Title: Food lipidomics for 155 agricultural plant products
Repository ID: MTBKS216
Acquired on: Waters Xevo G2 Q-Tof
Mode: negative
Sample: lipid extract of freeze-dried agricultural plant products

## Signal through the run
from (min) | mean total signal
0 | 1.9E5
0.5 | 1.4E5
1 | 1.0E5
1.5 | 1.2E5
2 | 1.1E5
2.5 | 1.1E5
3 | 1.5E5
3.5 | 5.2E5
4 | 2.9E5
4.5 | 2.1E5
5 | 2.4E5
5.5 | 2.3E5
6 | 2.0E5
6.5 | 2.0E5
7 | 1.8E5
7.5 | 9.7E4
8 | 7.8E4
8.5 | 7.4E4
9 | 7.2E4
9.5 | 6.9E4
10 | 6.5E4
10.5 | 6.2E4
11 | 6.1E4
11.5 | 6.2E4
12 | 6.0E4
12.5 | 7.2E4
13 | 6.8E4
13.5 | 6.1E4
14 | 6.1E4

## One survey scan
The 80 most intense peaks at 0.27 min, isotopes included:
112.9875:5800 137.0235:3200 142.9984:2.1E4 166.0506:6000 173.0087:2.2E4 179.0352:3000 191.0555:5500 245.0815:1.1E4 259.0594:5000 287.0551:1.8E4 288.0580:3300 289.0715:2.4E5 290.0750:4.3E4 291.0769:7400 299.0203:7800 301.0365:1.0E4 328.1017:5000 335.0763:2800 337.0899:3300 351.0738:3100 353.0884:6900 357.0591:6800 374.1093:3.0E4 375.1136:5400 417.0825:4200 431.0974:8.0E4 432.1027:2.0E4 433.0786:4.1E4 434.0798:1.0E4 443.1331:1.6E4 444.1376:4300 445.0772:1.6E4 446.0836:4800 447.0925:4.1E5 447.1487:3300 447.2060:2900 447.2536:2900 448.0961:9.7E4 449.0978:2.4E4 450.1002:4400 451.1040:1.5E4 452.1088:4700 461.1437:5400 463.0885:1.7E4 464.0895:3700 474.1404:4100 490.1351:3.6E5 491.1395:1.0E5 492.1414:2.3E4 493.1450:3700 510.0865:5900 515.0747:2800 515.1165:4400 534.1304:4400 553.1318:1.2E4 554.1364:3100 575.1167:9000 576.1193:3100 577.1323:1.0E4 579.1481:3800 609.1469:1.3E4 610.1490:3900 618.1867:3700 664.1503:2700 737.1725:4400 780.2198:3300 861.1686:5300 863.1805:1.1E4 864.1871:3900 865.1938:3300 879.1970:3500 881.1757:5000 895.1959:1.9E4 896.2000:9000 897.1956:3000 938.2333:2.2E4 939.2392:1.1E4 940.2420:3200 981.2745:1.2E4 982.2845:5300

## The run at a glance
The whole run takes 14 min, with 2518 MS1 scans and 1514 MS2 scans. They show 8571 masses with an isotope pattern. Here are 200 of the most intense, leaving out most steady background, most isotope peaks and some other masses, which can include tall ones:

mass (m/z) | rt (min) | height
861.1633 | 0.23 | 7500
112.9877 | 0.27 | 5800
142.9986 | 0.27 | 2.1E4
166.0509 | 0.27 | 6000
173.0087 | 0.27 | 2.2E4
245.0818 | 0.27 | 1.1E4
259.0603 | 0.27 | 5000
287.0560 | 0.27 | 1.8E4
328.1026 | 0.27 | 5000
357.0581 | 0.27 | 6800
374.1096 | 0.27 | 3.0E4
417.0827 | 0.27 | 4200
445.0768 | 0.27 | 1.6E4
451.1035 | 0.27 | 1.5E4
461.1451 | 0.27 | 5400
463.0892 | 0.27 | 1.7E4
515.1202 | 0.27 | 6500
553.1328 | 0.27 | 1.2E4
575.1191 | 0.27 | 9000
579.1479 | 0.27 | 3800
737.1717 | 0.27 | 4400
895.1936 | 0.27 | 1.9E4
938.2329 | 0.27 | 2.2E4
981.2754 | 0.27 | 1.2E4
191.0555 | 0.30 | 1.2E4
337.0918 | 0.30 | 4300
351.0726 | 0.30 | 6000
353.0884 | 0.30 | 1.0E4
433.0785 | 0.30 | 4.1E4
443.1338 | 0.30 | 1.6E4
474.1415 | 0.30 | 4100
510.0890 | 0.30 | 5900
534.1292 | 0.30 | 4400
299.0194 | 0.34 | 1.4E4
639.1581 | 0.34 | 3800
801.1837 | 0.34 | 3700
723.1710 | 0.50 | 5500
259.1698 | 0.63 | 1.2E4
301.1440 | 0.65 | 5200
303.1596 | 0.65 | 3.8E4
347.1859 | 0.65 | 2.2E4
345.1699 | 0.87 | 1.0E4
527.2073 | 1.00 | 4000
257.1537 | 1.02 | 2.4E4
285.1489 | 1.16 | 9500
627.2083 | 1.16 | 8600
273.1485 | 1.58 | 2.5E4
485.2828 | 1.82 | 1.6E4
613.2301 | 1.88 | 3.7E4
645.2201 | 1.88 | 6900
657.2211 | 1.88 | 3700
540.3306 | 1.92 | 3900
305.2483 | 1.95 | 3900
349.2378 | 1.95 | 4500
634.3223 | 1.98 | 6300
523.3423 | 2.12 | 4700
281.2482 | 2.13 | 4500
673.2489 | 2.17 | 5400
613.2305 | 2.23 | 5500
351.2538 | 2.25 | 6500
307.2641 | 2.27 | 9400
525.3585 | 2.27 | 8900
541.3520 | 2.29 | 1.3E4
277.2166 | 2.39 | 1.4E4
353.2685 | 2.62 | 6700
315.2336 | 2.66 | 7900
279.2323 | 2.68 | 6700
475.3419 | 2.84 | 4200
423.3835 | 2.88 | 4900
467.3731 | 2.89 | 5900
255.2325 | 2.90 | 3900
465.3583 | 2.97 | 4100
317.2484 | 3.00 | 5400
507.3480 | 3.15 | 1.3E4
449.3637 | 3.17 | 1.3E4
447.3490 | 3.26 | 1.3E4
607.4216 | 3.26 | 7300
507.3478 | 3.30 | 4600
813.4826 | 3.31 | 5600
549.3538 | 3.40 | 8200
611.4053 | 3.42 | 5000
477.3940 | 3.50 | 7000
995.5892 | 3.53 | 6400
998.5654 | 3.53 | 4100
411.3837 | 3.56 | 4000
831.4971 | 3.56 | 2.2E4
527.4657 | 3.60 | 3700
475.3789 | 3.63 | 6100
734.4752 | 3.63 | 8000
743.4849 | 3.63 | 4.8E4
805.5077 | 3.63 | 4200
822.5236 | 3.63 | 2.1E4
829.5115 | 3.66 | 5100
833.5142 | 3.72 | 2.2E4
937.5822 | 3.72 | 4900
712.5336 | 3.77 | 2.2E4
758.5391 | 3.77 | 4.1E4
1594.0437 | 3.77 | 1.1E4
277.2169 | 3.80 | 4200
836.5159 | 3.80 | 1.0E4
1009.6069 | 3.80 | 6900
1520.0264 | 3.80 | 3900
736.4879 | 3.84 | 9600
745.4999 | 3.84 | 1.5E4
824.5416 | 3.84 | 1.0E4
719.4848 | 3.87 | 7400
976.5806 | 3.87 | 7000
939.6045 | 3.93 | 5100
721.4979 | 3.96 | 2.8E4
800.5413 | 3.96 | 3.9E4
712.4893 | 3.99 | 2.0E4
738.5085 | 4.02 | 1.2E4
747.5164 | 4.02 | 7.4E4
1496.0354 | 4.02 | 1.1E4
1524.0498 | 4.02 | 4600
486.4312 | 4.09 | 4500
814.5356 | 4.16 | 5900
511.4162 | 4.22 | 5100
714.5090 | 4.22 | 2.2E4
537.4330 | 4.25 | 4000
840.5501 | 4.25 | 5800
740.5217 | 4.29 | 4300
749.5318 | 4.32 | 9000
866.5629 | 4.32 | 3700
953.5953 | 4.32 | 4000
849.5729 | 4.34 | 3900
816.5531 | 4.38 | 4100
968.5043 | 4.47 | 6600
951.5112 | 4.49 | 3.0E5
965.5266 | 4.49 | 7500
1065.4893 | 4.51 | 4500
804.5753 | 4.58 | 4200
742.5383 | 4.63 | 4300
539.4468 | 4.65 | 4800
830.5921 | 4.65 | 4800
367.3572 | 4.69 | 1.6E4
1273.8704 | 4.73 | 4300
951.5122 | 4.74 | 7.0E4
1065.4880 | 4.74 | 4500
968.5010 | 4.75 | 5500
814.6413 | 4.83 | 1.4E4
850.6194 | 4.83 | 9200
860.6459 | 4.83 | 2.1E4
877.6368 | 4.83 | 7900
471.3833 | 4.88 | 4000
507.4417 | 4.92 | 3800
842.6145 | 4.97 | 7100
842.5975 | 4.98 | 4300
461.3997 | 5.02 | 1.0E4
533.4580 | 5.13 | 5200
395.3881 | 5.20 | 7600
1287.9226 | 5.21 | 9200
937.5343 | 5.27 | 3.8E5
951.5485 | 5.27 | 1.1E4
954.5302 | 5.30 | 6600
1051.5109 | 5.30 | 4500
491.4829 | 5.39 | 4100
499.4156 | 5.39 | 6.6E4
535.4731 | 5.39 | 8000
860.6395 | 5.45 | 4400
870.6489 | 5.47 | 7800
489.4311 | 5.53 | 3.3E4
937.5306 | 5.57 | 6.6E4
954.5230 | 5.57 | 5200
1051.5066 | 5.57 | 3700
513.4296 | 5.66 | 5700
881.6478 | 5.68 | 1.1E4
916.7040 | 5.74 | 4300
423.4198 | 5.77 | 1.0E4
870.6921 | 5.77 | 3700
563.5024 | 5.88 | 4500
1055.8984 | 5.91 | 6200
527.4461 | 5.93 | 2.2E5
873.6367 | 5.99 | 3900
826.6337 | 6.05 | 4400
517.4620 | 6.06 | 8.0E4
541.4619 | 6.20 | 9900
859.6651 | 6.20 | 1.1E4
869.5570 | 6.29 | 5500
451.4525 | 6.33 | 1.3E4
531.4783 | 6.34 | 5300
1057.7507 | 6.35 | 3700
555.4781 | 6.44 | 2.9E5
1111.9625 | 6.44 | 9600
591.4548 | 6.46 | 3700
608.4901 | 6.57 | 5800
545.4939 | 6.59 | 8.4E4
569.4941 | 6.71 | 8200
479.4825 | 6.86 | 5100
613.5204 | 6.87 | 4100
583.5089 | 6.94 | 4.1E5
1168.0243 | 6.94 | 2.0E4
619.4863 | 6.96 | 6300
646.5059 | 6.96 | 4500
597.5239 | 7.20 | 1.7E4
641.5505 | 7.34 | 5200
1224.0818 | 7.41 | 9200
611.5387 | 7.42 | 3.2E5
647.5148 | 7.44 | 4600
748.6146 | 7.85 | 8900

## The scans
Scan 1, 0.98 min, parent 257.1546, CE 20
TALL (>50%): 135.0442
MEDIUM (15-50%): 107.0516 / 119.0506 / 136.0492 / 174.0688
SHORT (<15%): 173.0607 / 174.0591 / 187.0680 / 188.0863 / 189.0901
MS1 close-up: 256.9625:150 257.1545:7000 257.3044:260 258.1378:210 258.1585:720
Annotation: C17H21O2-; most likely C17H22O2 as [M-H]-. No structure assigned.
Fragment ions:
  107.0516 = C7H7O-
  119.0506 = C8H7O-
  135.0442 = C8H7O2-
  173.0607 = C11H9O2- (C6H12 lost)
  189.0901 = C12H13O2- (C5H8 lost)
Ranked candidates for C17H22O2 [M-H]-:
  2,8-dimethyl-2-(4-methylpent-3-enyl)chromen-6-ol, CC(C)=CCCC1(C)C=Cc2cc(O)cc(C)c2O1 22%
  Cannabichromeorcin, CC(C)=CCCC1(C)C=Cc2c(O)cc(C)cc2O1 15%
  2,7-dimethyl-2-(4-methylpent-3-enyl)chromen-6-ol, CC(C)=CCCC1(C)C=Cc2cc(O)c(C)cc2O1 12%
  2,5-dimethyl-2-(4-methylpent-3-enyl)chromen-7-ol, CC(C)=CCCC1(C)C=Cc2c(C)cc(O)cc2O1 (in silico) 3%
  other 48%

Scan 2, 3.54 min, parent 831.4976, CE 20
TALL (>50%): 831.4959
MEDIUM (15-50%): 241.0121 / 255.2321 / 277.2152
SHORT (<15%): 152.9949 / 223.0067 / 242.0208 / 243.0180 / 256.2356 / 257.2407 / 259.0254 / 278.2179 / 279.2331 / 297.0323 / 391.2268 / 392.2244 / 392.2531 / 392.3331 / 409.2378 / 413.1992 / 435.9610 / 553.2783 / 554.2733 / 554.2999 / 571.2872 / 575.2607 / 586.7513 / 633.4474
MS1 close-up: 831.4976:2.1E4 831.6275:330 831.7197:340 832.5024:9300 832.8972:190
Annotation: The fragments point to phosphatidylinositol: PI 16:0_18:3, C43H77O13P, [M-H]-.
Fragment ions:
  152.9949 = C3H6O5P-
  223.0067 = C6H7O9-
  255.2321 = C16H31O2-
  259.0254 = C13H7O6-
  277.2152 = C18H29O2-
  553.2783 = C25H46O11P-
  571.2872 = C25H48O12P-
  831.4959 = C43H76O13P- (precursor)

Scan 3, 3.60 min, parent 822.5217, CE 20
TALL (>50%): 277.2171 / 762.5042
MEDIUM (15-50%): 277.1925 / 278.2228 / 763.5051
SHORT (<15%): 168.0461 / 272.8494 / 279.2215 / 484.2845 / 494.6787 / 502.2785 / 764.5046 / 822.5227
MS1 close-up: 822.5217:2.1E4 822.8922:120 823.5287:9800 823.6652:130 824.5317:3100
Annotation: The fragments point to phosphatidylcholine: PC 18:3_18:3, C44H76NO8P, [M+HCOO]-.
Fragment ions:
  277.2171 = C18H29O2-
  762.5042 = C43H73NO8P- (C2H4O2 lost)
  822.5227 = C45H77NO10P- (precursor)

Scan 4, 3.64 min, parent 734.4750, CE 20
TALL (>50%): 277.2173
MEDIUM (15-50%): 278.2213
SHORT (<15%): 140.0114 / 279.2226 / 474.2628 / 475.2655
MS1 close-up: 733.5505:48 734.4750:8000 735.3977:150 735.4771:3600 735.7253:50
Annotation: Fragments are those of a phosphatidylethanolamine. Mass fits PE 18:3_18:3, C41H70NO8P, as [M-H]-.
Fragment ions:
  277.2173 = C18H29O2-

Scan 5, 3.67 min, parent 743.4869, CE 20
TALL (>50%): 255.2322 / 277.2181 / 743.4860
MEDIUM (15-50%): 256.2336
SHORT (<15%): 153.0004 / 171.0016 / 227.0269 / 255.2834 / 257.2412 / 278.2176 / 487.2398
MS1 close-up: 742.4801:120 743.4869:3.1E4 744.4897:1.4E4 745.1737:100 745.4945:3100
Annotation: C40H72O10P-; most likely C40H73O10P as [M-H]-. No structure assigned. Class: Glycerophospholipids.
Fragment ions:
  255.2322 = C16H31O2-
  277.2181 = C18H29O2-
  743.4860 = C40H72O10P- (precursor)

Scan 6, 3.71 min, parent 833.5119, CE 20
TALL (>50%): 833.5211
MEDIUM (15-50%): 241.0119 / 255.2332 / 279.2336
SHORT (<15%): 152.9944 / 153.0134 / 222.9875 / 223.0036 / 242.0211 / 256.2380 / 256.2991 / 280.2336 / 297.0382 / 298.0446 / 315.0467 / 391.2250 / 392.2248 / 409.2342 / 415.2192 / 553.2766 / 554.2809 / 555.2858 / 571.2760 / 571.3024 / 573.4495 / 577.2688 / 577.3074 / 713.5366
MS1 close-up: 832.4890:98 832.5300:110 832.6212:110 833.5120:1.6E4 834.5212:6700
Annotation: Lipid: PI 16:0_18:2 (C43H79O13P, [M-H]-).
Fragment ions:
  152.9944 = C3H6O5P-
  255.2332 = C16H31O2-
  279.2336 = C18H31O2-
  553.2766 = C25H46O11P-
  571.3024 = C29H48O9P-
  833.5211 = C43H78O13P- (precursor)

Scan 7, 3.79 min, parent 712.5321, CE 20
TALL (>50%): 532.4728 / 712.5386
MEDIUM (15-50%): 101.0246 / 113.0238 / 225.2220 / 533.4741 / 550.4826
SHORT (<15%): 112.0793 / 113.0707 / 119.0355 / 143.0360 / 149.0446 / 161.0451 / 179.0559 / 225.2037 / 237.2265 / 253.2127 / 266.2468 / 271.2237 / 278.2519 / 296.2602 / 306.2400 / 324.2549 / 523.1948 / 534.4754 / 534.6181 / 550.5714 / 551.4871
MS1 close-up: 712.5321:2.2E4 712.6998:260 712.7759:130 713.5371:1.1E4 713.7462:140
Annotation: C40H74NO9-; most likely C40H75NO9 as [M-H]-. No structure assigned. Class: Sphingolipids.
Fragment ions:
  101.0246 = C4H5O3-
  113.0238 = C5H5O3-
  119.0355 = C4H7O4-
  143.0360 = C6H7O4-
  149.0446 = C5H9O5-
  161.0451 = C6H9O5-
  179.0559 = C6H11O6-
  225.2220 = C15H29O-
  266.2468 = C17H32NO-
  296.2602 = C18H34NO2-
  324.2549 = C19H34NO3-
  532.4728 = C34H62NO3-
  550.4826 = C34H64NO4-
  712.5386 = C40H74NO9- (precursor)

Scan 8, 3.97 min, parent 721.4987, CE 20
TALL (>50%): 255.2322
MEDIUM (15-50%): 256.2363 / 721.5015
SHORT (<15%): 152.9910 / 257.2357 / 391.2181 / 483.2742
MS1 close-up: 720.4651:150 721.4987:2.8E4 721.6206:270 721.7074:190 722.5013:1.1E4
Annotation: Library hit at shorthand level: PG 16:0_16:0 | C38H75O10P | [M-H]-. Branching and the place of the chain on the backbone are not determined. Compound class: phosphatidylglycerol (or its isomer BMP).
Fragment ions:
  255.2322 = C16H31O2-
  483.2742 = C22H44O9P-
  721.5015 = C38H74O10P- (precursor)

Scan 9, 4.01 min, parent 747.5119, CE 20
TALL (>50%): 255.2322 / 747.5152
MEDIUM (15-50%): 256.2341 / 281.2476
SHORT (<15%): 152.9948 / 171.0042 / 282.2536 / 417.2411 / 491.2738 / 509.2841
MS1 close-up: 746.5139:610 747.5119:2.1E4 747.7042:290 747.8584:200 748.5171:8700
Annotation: Level 3: PG 16:0_18:1 | C40H77O10P | [M-H]-. Chain lengths come from the fragments; sn-positions and double-bond positions are open.
Fragment ions:
  152.9948 = C3H6O5P-
  255.2322 = C16H31O2-
  281.2476 = C18H33O2-
  417.2411 = C21H38O6P-
  747.5152 = C40H76O10P- (precursor)

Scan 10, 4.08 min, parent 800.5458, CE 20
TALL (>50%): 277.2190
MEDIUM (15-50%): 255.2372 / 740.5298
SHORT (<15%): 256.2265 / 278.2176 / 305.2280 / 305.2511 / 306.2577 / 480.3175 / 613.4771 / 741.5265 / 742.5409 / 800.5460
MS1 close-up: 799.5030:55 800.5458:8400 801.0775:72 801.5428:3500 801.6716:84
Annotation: C43H79NO10P-; most likely C42H78NO8P as [M+HCOO]-. No structure assigned. Class: Glycerophospholipids.
Fragment ions:
  256.2265 = C15H30NO2-
  277.2190 = C18H29O2-
  305.2511 = C20H33O2-
  800.5460 = C43H79NO10P- (precursor)

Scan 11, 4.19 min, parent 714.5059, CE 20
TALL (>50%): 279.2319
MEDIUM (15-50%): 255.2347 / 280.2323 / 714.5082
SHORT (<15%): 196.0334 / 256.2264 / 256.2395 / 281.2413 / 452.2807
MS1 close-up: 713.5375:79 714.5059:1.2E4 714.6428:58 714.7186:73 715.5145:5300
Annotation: C39H73NO8P-; most likely C39H74NO8P as [M-H]-. No structure assigned. Class: Glycerophospholipids.
Fragment ions:
  255.2347 = C16H31O2-
  279.2319 = C18H31O2-
  714.5082 = C39H73NO8P- (precursor)

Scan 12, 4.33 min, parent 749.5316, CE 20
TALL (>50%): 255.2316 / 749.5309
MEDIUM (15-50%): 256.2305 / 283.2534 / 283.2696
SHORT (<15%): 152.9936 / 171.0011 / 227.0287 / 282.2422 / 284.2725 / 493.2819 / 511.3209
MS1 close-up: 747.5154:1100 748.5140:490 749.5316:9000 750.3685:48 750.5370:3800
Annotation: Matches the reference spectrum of PG 34:0: C40H79O10P, ion [M-H]-. Belongs to phosphatidylglycerol (or its isomer BMP).
Fragment ions:
  255.2316 = C16H31O2-
  749.5309 = C40H78O10P- (precursor)

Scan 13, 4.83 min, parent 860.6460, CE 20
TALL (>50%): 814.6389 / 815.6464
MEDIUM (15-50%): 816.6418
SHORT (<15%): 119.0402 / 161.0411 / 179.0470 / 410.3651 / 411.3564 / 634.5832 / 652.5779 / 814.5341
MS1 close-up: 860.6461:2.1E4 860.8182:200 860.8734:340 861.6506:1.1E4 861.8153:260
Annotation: [M+HCOO]- of C46H89NO10. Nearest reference: HexCer 40:1;O4; the fit is partial. Class: hexosylceramide.
Fragment ions:
  410.3651 = C25H48NO3-
  814.6389 = C46H88NO10- (CH2O2 lost)

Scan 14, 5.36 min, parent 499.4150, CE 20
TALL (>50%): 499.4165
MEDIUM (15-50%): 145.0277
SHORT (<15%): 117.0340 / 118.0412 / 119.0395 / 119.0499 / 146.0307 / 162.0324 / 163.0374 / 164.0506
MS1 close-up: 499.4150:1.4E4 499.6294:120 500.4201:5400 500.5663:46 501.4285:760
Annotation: Likely tetracosyl 3-(4-hydroxyphenyl)prop-2-enoate, CCCCCCCCCCCCCCCCCCCCCCCCOC(=O)C=Cc1ccc(O)cc1 or a close isomer (C33H56O3, [M-H]-). Class: Cinnamic acids and derivatives.
Fragment ions:
  117.0340 = C8H5O-
  119.0499 = C8H7O-
  145.0277 = C9H5O2-
  499.4165 = C33H55O3- (precursor)

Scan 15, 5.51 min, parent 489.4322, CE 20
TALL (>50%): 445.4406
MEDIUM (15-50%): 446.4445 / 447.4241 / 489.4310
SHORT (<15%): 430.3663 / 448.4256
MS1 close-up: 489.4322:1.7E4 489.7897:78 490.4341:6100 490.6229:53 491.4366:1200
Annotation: C32H57O3-; most likely C32H58O3 as [M-H]-. No structure assigned. Class: Pyrans.
Fragment ions:
  445.4406 = C31H57O- (CO2 lost)
  447.4241 = C30H55O2- (C2H2O lost)
  489.4310 = C32H57O3- (precursor)
Ranked candidates for C32H58O3 [M-H]-:
  CCCCCCCCCCCCCCCCCCCCCCCCCCCc1cc(O)cc(=O)o1 (in silico) 15%
  isotenuifolide, C=C1OC(=O)C(=CCCCCCCCCCCCCCCCCCCCCCCCCCC)C1O 3%
  other 82%

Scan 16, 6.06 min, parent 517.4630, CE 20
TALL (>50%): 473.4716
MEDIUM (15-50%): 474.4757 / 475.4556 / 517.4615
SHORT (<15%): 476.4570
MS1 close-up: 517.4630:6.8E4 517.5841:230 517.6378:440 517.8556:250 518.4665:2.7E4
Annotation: C34H61O3-; most likely C34H62O3 as [M-H]-. No structure assigned. Class: Pyrans.
Fragment ions:
  473.4716 = C33H61O- (CO2 lost)
  475.4556 = C32H59O2- (C2H2O lost)
  517.4615 = C34H61O3- (precursor)
Ranked candidates for C34H62O3 [M-H]-:
  CCCCCCCCCCCCCCCCCCCCCCCCCCCCCc1cc(O)cc(=O)o1 (in silico) 13%
  CCCCCCCCCCCCCCCCCCCCCCCCCCC(C)Cc1cc(O)cc(=O)o1 (in silico) 3%
  other 84%

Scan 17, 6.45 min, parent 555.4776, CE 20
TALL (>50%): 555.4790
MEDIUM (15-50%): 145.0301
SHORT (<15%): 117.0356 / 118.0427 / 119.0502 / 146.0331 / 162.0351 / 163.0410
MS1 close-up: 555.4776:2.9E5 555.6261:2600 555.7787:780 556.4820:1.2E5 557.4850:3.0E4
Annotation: Likely octacosyl 3-(4-hydroxyphenyl)prop-2-enoate, CCCCCCCCCCCCCCCCCCCCCCCCCCCCOC(=O)C=Cc1ccc(O)cc1 or a close isomer (C37H64O3, [M-H]-). Class: Cinnamic acids and derivatives.
Fragment ions:
  117.0356 = C8H5O-
  119.0502 = C8H7O-
  145.0301 = C9H5O2-
  163.0410 = C9H7O3-
  555.4790 = C37H63O3- (precursor)

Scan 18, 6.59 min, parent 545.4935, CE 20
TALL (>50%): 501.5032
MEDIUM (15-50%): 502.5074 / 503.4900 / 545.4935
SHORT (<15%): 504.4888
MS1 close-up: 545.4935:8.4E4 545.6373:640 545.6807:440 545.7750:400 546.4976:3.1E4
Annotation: C36H65O3-; most likely C36H66O3 as [M-H]-. No structure assigned. Class: Pyrans.
Fragment ions:
  501.5032 = C35H65O- (CO2 lost)
  545.4935 = C36H65O3- (precursor)
Ranked candidates for C36H66O3 [M-H]-:
  CCCCCCCCCCCCCCCCCCCCCCCCCCCCCCCc1cc(O)cc(=O)o1 (in silico) 12%
  other 88%

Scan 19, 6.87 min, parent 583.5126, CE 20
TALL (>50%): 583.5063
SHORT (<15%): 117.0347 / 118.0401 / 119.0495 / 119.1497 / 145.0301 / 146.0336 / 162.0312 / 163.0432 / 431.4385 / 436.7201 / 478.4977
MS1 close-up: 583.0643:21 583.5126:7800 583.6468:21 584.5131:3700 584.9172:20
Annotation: C39H67O3-; most likely C39H68O3 as [M-H]-. No structure assigned. Class: Cinnamic acids and derivatives.
Fragment ions:
  117.0347 = C8H5O-
  119.0495 = C8H7O-
  145.0301 = C9H5O2-
  583.5063 = C39H67O3- (precursor)
Ranked candidates for C39H68O3 [M-H]-:
  triacontyl 3-(4-hydroxyphenyl)prop-2-enoate, CCCCCCCCCCCCCCCCCCCCCCCCCCCCCCOC(=O)C=Cc1ccc(O)cc1 46%
  other 54%

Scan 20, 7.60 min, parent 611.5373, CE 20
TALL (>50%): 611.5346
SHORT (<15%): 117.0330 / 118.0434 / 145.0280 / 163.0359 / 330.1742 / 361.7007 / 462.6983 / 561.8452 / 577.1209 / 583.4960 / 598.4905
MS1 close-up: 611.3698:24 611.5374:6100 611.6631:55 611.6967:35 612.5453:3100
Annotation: C41H71O3-; most likely C41H72O3 as [M-H]-. No structure assigned. Class: Cinnamic acids and derivatives.
Fragment ions:
  117.0330 = C8H5O-
  145.0280 = C9H5O2-
  611.5346 = C41H71O3- (precursor)
Ranked candidates for C41H72O3 [M-H]-:
  Randilongin, CCCCCCCCCCCCCCCCCCCCCCCCCCCCCCCCOC(=O)C=Cc1ccc(O)cc1 44%
  other 56%

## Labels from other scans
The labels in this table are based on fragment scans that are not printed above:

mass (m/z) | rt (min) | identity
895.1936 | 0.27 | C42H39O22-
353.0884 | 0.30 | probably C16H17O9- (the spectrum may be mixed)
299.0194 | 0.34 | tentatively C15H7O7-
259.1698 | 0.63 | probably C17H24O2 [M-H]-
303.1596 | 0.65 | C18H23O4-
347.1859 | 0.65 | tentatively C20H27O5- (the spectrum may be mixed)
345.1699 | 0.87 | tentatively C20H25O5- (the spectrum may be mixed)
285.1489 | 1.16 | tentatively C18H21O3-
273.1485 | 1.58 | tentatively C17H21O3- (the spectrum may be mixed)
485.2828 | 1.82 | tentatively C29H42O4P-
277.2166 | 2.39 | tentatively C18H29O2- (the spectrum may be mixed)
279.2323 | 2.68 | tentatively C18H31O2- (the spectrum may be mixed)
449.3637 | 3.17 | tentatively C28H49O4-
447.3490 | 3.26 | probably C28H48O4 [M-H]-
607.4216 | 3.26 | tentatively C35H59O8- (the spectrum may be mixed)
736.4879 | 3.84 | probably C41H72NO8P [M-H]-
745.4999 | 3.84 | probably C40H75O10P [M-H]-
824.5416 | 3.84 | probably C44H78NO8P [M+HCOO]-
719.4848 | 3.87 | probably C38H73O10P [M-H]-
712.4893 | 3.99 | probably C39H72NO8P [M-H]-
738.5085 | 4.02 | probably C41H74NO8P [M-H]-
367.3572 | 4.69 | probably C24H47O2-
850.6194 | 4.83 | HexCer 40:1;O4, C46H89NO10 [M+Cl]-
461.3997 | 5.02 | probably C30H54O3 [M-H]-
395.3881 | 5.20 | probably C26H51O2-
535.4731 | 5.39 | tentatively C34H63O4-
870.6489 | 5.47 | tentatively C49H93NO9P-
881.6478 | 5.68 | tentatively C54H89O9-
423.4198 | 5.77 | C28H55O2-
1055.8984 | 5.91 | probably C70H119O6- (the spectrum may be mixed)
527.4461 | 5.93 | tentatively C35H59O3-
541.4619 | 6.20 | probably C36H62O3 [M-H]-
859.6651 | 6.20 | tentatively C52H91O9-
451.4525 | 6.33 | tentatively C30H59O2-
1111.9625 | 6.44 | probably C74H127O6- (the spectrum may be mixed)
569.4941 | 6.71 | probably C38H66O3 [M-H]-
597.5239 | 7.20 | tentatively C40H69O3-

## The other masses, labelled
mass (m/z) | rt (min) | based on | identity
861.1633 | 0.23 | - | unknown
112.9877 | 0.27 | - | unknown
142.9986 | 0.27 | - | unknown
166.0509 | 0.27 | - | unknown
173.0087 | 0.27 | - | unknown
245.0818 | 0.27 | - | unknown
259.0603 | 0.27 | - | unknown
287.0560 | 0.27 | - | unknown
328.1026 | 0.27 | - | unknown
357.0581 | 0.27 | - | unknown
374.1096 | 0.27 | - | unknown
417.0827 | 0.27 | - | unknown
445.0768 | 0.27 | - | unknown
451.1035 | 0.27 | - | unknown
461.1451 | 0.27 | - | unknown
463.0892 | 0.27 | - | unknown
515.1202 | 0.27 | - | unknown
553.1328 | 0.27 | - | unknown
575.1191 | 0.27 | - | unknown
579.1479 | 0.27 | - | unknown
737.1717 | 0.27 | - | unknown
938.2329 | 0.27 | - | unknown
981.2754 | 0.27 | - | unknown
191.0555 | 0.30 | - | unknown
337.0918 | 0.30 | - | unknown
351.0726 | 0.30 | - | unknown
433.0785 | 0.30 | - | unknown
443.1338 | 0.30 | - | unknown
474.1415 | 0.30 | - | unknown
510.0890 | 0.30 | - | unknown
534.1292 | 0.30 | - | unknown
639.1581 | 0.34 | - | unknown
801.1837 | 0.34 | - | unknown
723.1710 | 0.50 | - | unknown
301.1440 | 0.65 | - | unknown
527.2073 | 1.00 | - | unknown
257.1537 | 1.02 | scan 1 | probably C17H22O2 [M-H]-
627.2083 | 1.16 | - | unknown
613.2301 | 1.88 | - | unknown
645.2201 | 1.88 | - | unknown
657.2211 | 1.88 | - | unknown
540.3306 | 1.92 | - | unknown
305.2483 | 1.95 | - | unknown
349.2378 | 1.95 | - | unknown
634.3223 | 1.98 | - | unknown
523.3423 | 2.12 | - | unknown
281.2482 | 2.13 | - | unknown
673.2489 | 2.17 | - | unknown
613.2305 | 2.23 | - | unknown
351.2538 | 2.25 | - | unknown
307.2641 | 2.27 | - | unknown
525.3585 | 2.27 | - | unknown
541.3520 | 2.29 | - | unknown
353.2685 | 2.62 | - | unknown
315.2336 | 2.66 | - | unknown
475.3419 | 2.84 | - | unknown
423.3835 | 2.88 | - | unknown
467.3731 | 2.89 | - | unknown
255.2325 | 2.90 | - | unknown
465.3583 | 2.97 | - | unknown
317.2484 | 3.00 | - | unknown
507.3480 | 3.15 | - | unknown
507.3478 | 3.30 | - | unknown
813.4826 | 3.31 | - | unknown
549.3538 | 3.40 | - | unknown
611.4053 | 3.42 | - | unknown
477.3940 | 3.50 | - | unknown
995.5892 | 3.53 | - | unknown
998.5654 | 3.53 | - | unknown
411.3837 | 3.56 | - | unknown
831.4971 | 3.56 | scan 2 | PI 16:0_18:3, C43H77O13P [M-H]-
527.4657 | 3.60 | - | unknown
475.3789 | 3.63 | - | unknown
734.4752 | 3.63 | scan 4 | PE 18:3_18:3, C41H70NO8P [M-H]-
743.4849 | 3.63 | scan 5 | probably C40H73O10P [M-H]-
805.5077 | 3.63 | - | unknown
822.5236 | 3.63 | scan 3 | PC 18:3_18:3, C44H76NO8P [M+HCOO]-
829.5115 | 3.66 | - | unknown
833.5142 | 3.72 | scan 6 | PI 16:0_18:2, C43H79O13P [M-H]-
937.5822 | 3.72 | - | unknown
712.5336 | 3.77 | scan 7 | probably C40H75NO9 [M-H]-
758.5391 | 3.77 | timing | probably [M+HCOO]- of the molecule that gives 712.5336 (C40H75NO9)
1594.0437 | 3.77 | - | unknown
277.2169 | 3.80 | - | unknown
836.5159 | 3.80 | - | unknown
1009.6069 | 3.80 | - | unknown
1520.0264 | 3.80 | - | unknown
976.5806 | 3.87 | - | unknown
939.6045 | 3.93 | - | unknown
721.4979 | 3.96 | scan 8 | putatively PG 16:0_16:0 or its isomer BMP, C38H75O10P [M-H]-
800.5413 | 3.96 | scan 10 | probably C42H78NO8P [M+HCOO]-
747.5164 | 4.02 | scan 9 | PG 16:0_18:1 or its isomer BMP, C40H77O10P [M-H]-
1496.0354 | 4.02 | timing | probably [2M-H]- of the molecule that gives 747.5164 (PG 16:0_18:1 or its isomer BMP)
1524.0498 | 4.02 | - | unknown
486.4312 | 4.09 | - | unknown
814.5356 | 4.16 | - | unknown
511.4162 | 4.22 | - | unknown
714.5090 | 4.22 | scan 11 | probably C39H74NO8P [M-H]-
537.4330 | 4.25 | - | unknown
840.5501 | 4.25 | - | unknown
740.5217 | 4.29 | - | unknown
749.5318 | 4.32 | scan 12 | putatively PG 34:0 or its isomer BMP, C40H79O10P [M-H]-
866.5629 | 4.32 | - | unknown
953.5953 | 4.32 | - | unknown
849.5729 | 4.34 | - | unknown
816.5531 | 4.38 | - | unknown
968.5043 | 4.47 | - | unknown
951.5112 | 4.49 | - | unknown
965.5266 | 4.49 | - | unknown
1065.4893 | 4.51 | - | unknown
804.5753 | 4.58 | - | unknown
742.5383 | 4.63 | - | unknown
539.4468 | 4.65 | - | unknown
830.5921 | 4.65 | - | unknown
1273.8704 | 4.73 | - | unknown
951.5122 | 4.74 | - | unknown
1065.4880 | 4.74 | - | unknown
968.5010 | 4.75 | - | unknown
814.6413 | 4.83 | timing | probably [M-H]- of the molecule that gives 850.6194 (HexCer 40:1;O4)
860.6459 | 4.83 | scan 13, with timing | probably [M+HCOO]- of the molecule that gives 850.6194 (HexCer 40:1;O4)
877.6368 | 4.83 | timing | probably [M+NO3]- of the molecule that gives 850.6194 (HexCer 40:1;O4)
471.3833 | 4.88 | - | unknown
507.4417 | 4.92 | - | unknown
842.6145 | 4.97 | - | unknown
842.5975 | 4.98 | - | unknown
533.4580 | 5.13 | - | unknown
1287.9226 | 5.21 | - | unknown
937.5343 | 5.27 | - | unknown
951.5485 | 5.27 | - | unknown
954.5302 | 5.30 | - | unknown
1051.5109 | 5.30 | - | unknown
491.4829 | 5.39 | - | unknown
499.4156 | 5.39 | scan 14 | likely tetracosyl 3-(4-hydroxyphenyl)prop-2-enoate or an isomer, C33H56O3 [M-H]-
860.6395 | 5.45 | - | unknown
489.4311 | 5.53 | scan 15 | probably C32H58O3 [M-H]-
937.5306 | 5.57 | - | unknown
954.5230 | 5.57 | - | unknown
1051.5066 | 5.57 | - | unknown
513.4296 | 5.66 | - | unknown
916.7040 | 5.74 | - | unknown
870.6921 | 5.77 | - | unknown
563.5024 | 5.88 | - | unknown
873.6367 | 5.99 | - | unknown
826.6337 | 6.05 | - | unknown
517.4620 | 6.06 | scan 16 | probably C34H62O3 [M-H]-
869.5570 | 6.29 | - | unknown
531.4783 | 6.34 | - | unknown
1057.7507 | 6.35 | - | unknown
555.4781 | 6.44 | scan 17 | likely octacosyl 3-(4-hydroxyphenyl)prop-2-enoate or an isomer, C37H64O3 [M-H]-
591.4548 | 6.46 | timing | probably [M+Cl]- of the molecule that gives 555.4781 (likely octacosyl 3-(4-hydroxyphenyl)prop-2-enoate or an isomer)
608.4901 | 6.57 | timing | probably [M+NO3]- of the molecule that gives 545.4939 (C36H66O3)
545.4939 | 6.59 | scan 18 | probably C36H66O3 [M-H]-
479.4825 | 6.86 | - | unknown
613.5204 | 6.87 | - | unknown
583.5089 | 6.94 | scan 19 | probably C39H68O3 [M-H]-
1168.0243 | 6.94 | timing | probably [2M-H]- of the molecule that gives 583.5089 (C39H68O3)
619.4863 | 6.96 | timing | probably [M+Cl]- of the molecule that gives 583.5089 (C39H68O3)
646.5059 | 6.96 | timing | probably [M+NO3]- of the molecule that gives 583.5089 (C39H68O3)
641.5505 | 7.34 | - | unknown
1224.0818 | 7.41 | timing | probably [2M-H]- of the molecule that gives 611.5387 (C41H72O3)
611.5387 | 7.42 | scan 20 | probably C41H72O3 [M-H]-
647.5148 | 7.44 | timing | probably [M+Cl]- of the molecule that gives 611.5387 (C41H72O3)
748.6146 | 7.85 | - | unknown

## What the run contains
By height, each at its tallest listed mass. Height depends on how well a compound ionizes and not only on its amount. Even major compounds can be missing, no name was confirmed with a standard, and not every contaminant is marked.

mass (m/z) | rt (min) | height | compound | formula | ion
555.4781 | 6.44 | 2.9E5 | likely octacosyl 3-(4-hydroxyphenyl)prop-2-enoate or an isomer | C37H64O3 | [M-H]-
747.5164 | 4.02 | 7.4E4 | PG 16:0_18:1 or its isomer BMP | C40H77O10P | [M-H]-
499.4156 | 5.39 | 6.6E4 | likely tetracosyl 3-(4-hydroxyphenyl)prop-2-enoate or an isomer | C33H56O3 | [M-H]-
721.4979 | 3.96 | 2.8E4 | putatively PG 16:0_16:0 or its isomer BMP | C38H75O10P | [M-H]-
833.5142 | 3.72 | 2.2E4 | PI 16:0_18:2 | C43H79O13P | [M-H]-
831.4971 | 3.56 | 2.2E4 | PI 16:0_18:3 | C43H77O13P | [M-H]-
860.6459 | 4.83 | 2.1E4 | HexCer 40:1;O4 | C46H89NO10 | probably [M+HCOO]-
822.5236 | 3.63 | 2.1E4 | PC 18:3_18:3 | C44H76NO8P | [M+HCOO]-
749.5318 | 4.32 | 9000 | putatively PG 34:0 or its isomer BMP | C40H79O10P | [M-H]-
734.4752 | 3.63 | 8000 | PE 18:3_18:3 | C41H70NO8P | [M-H]-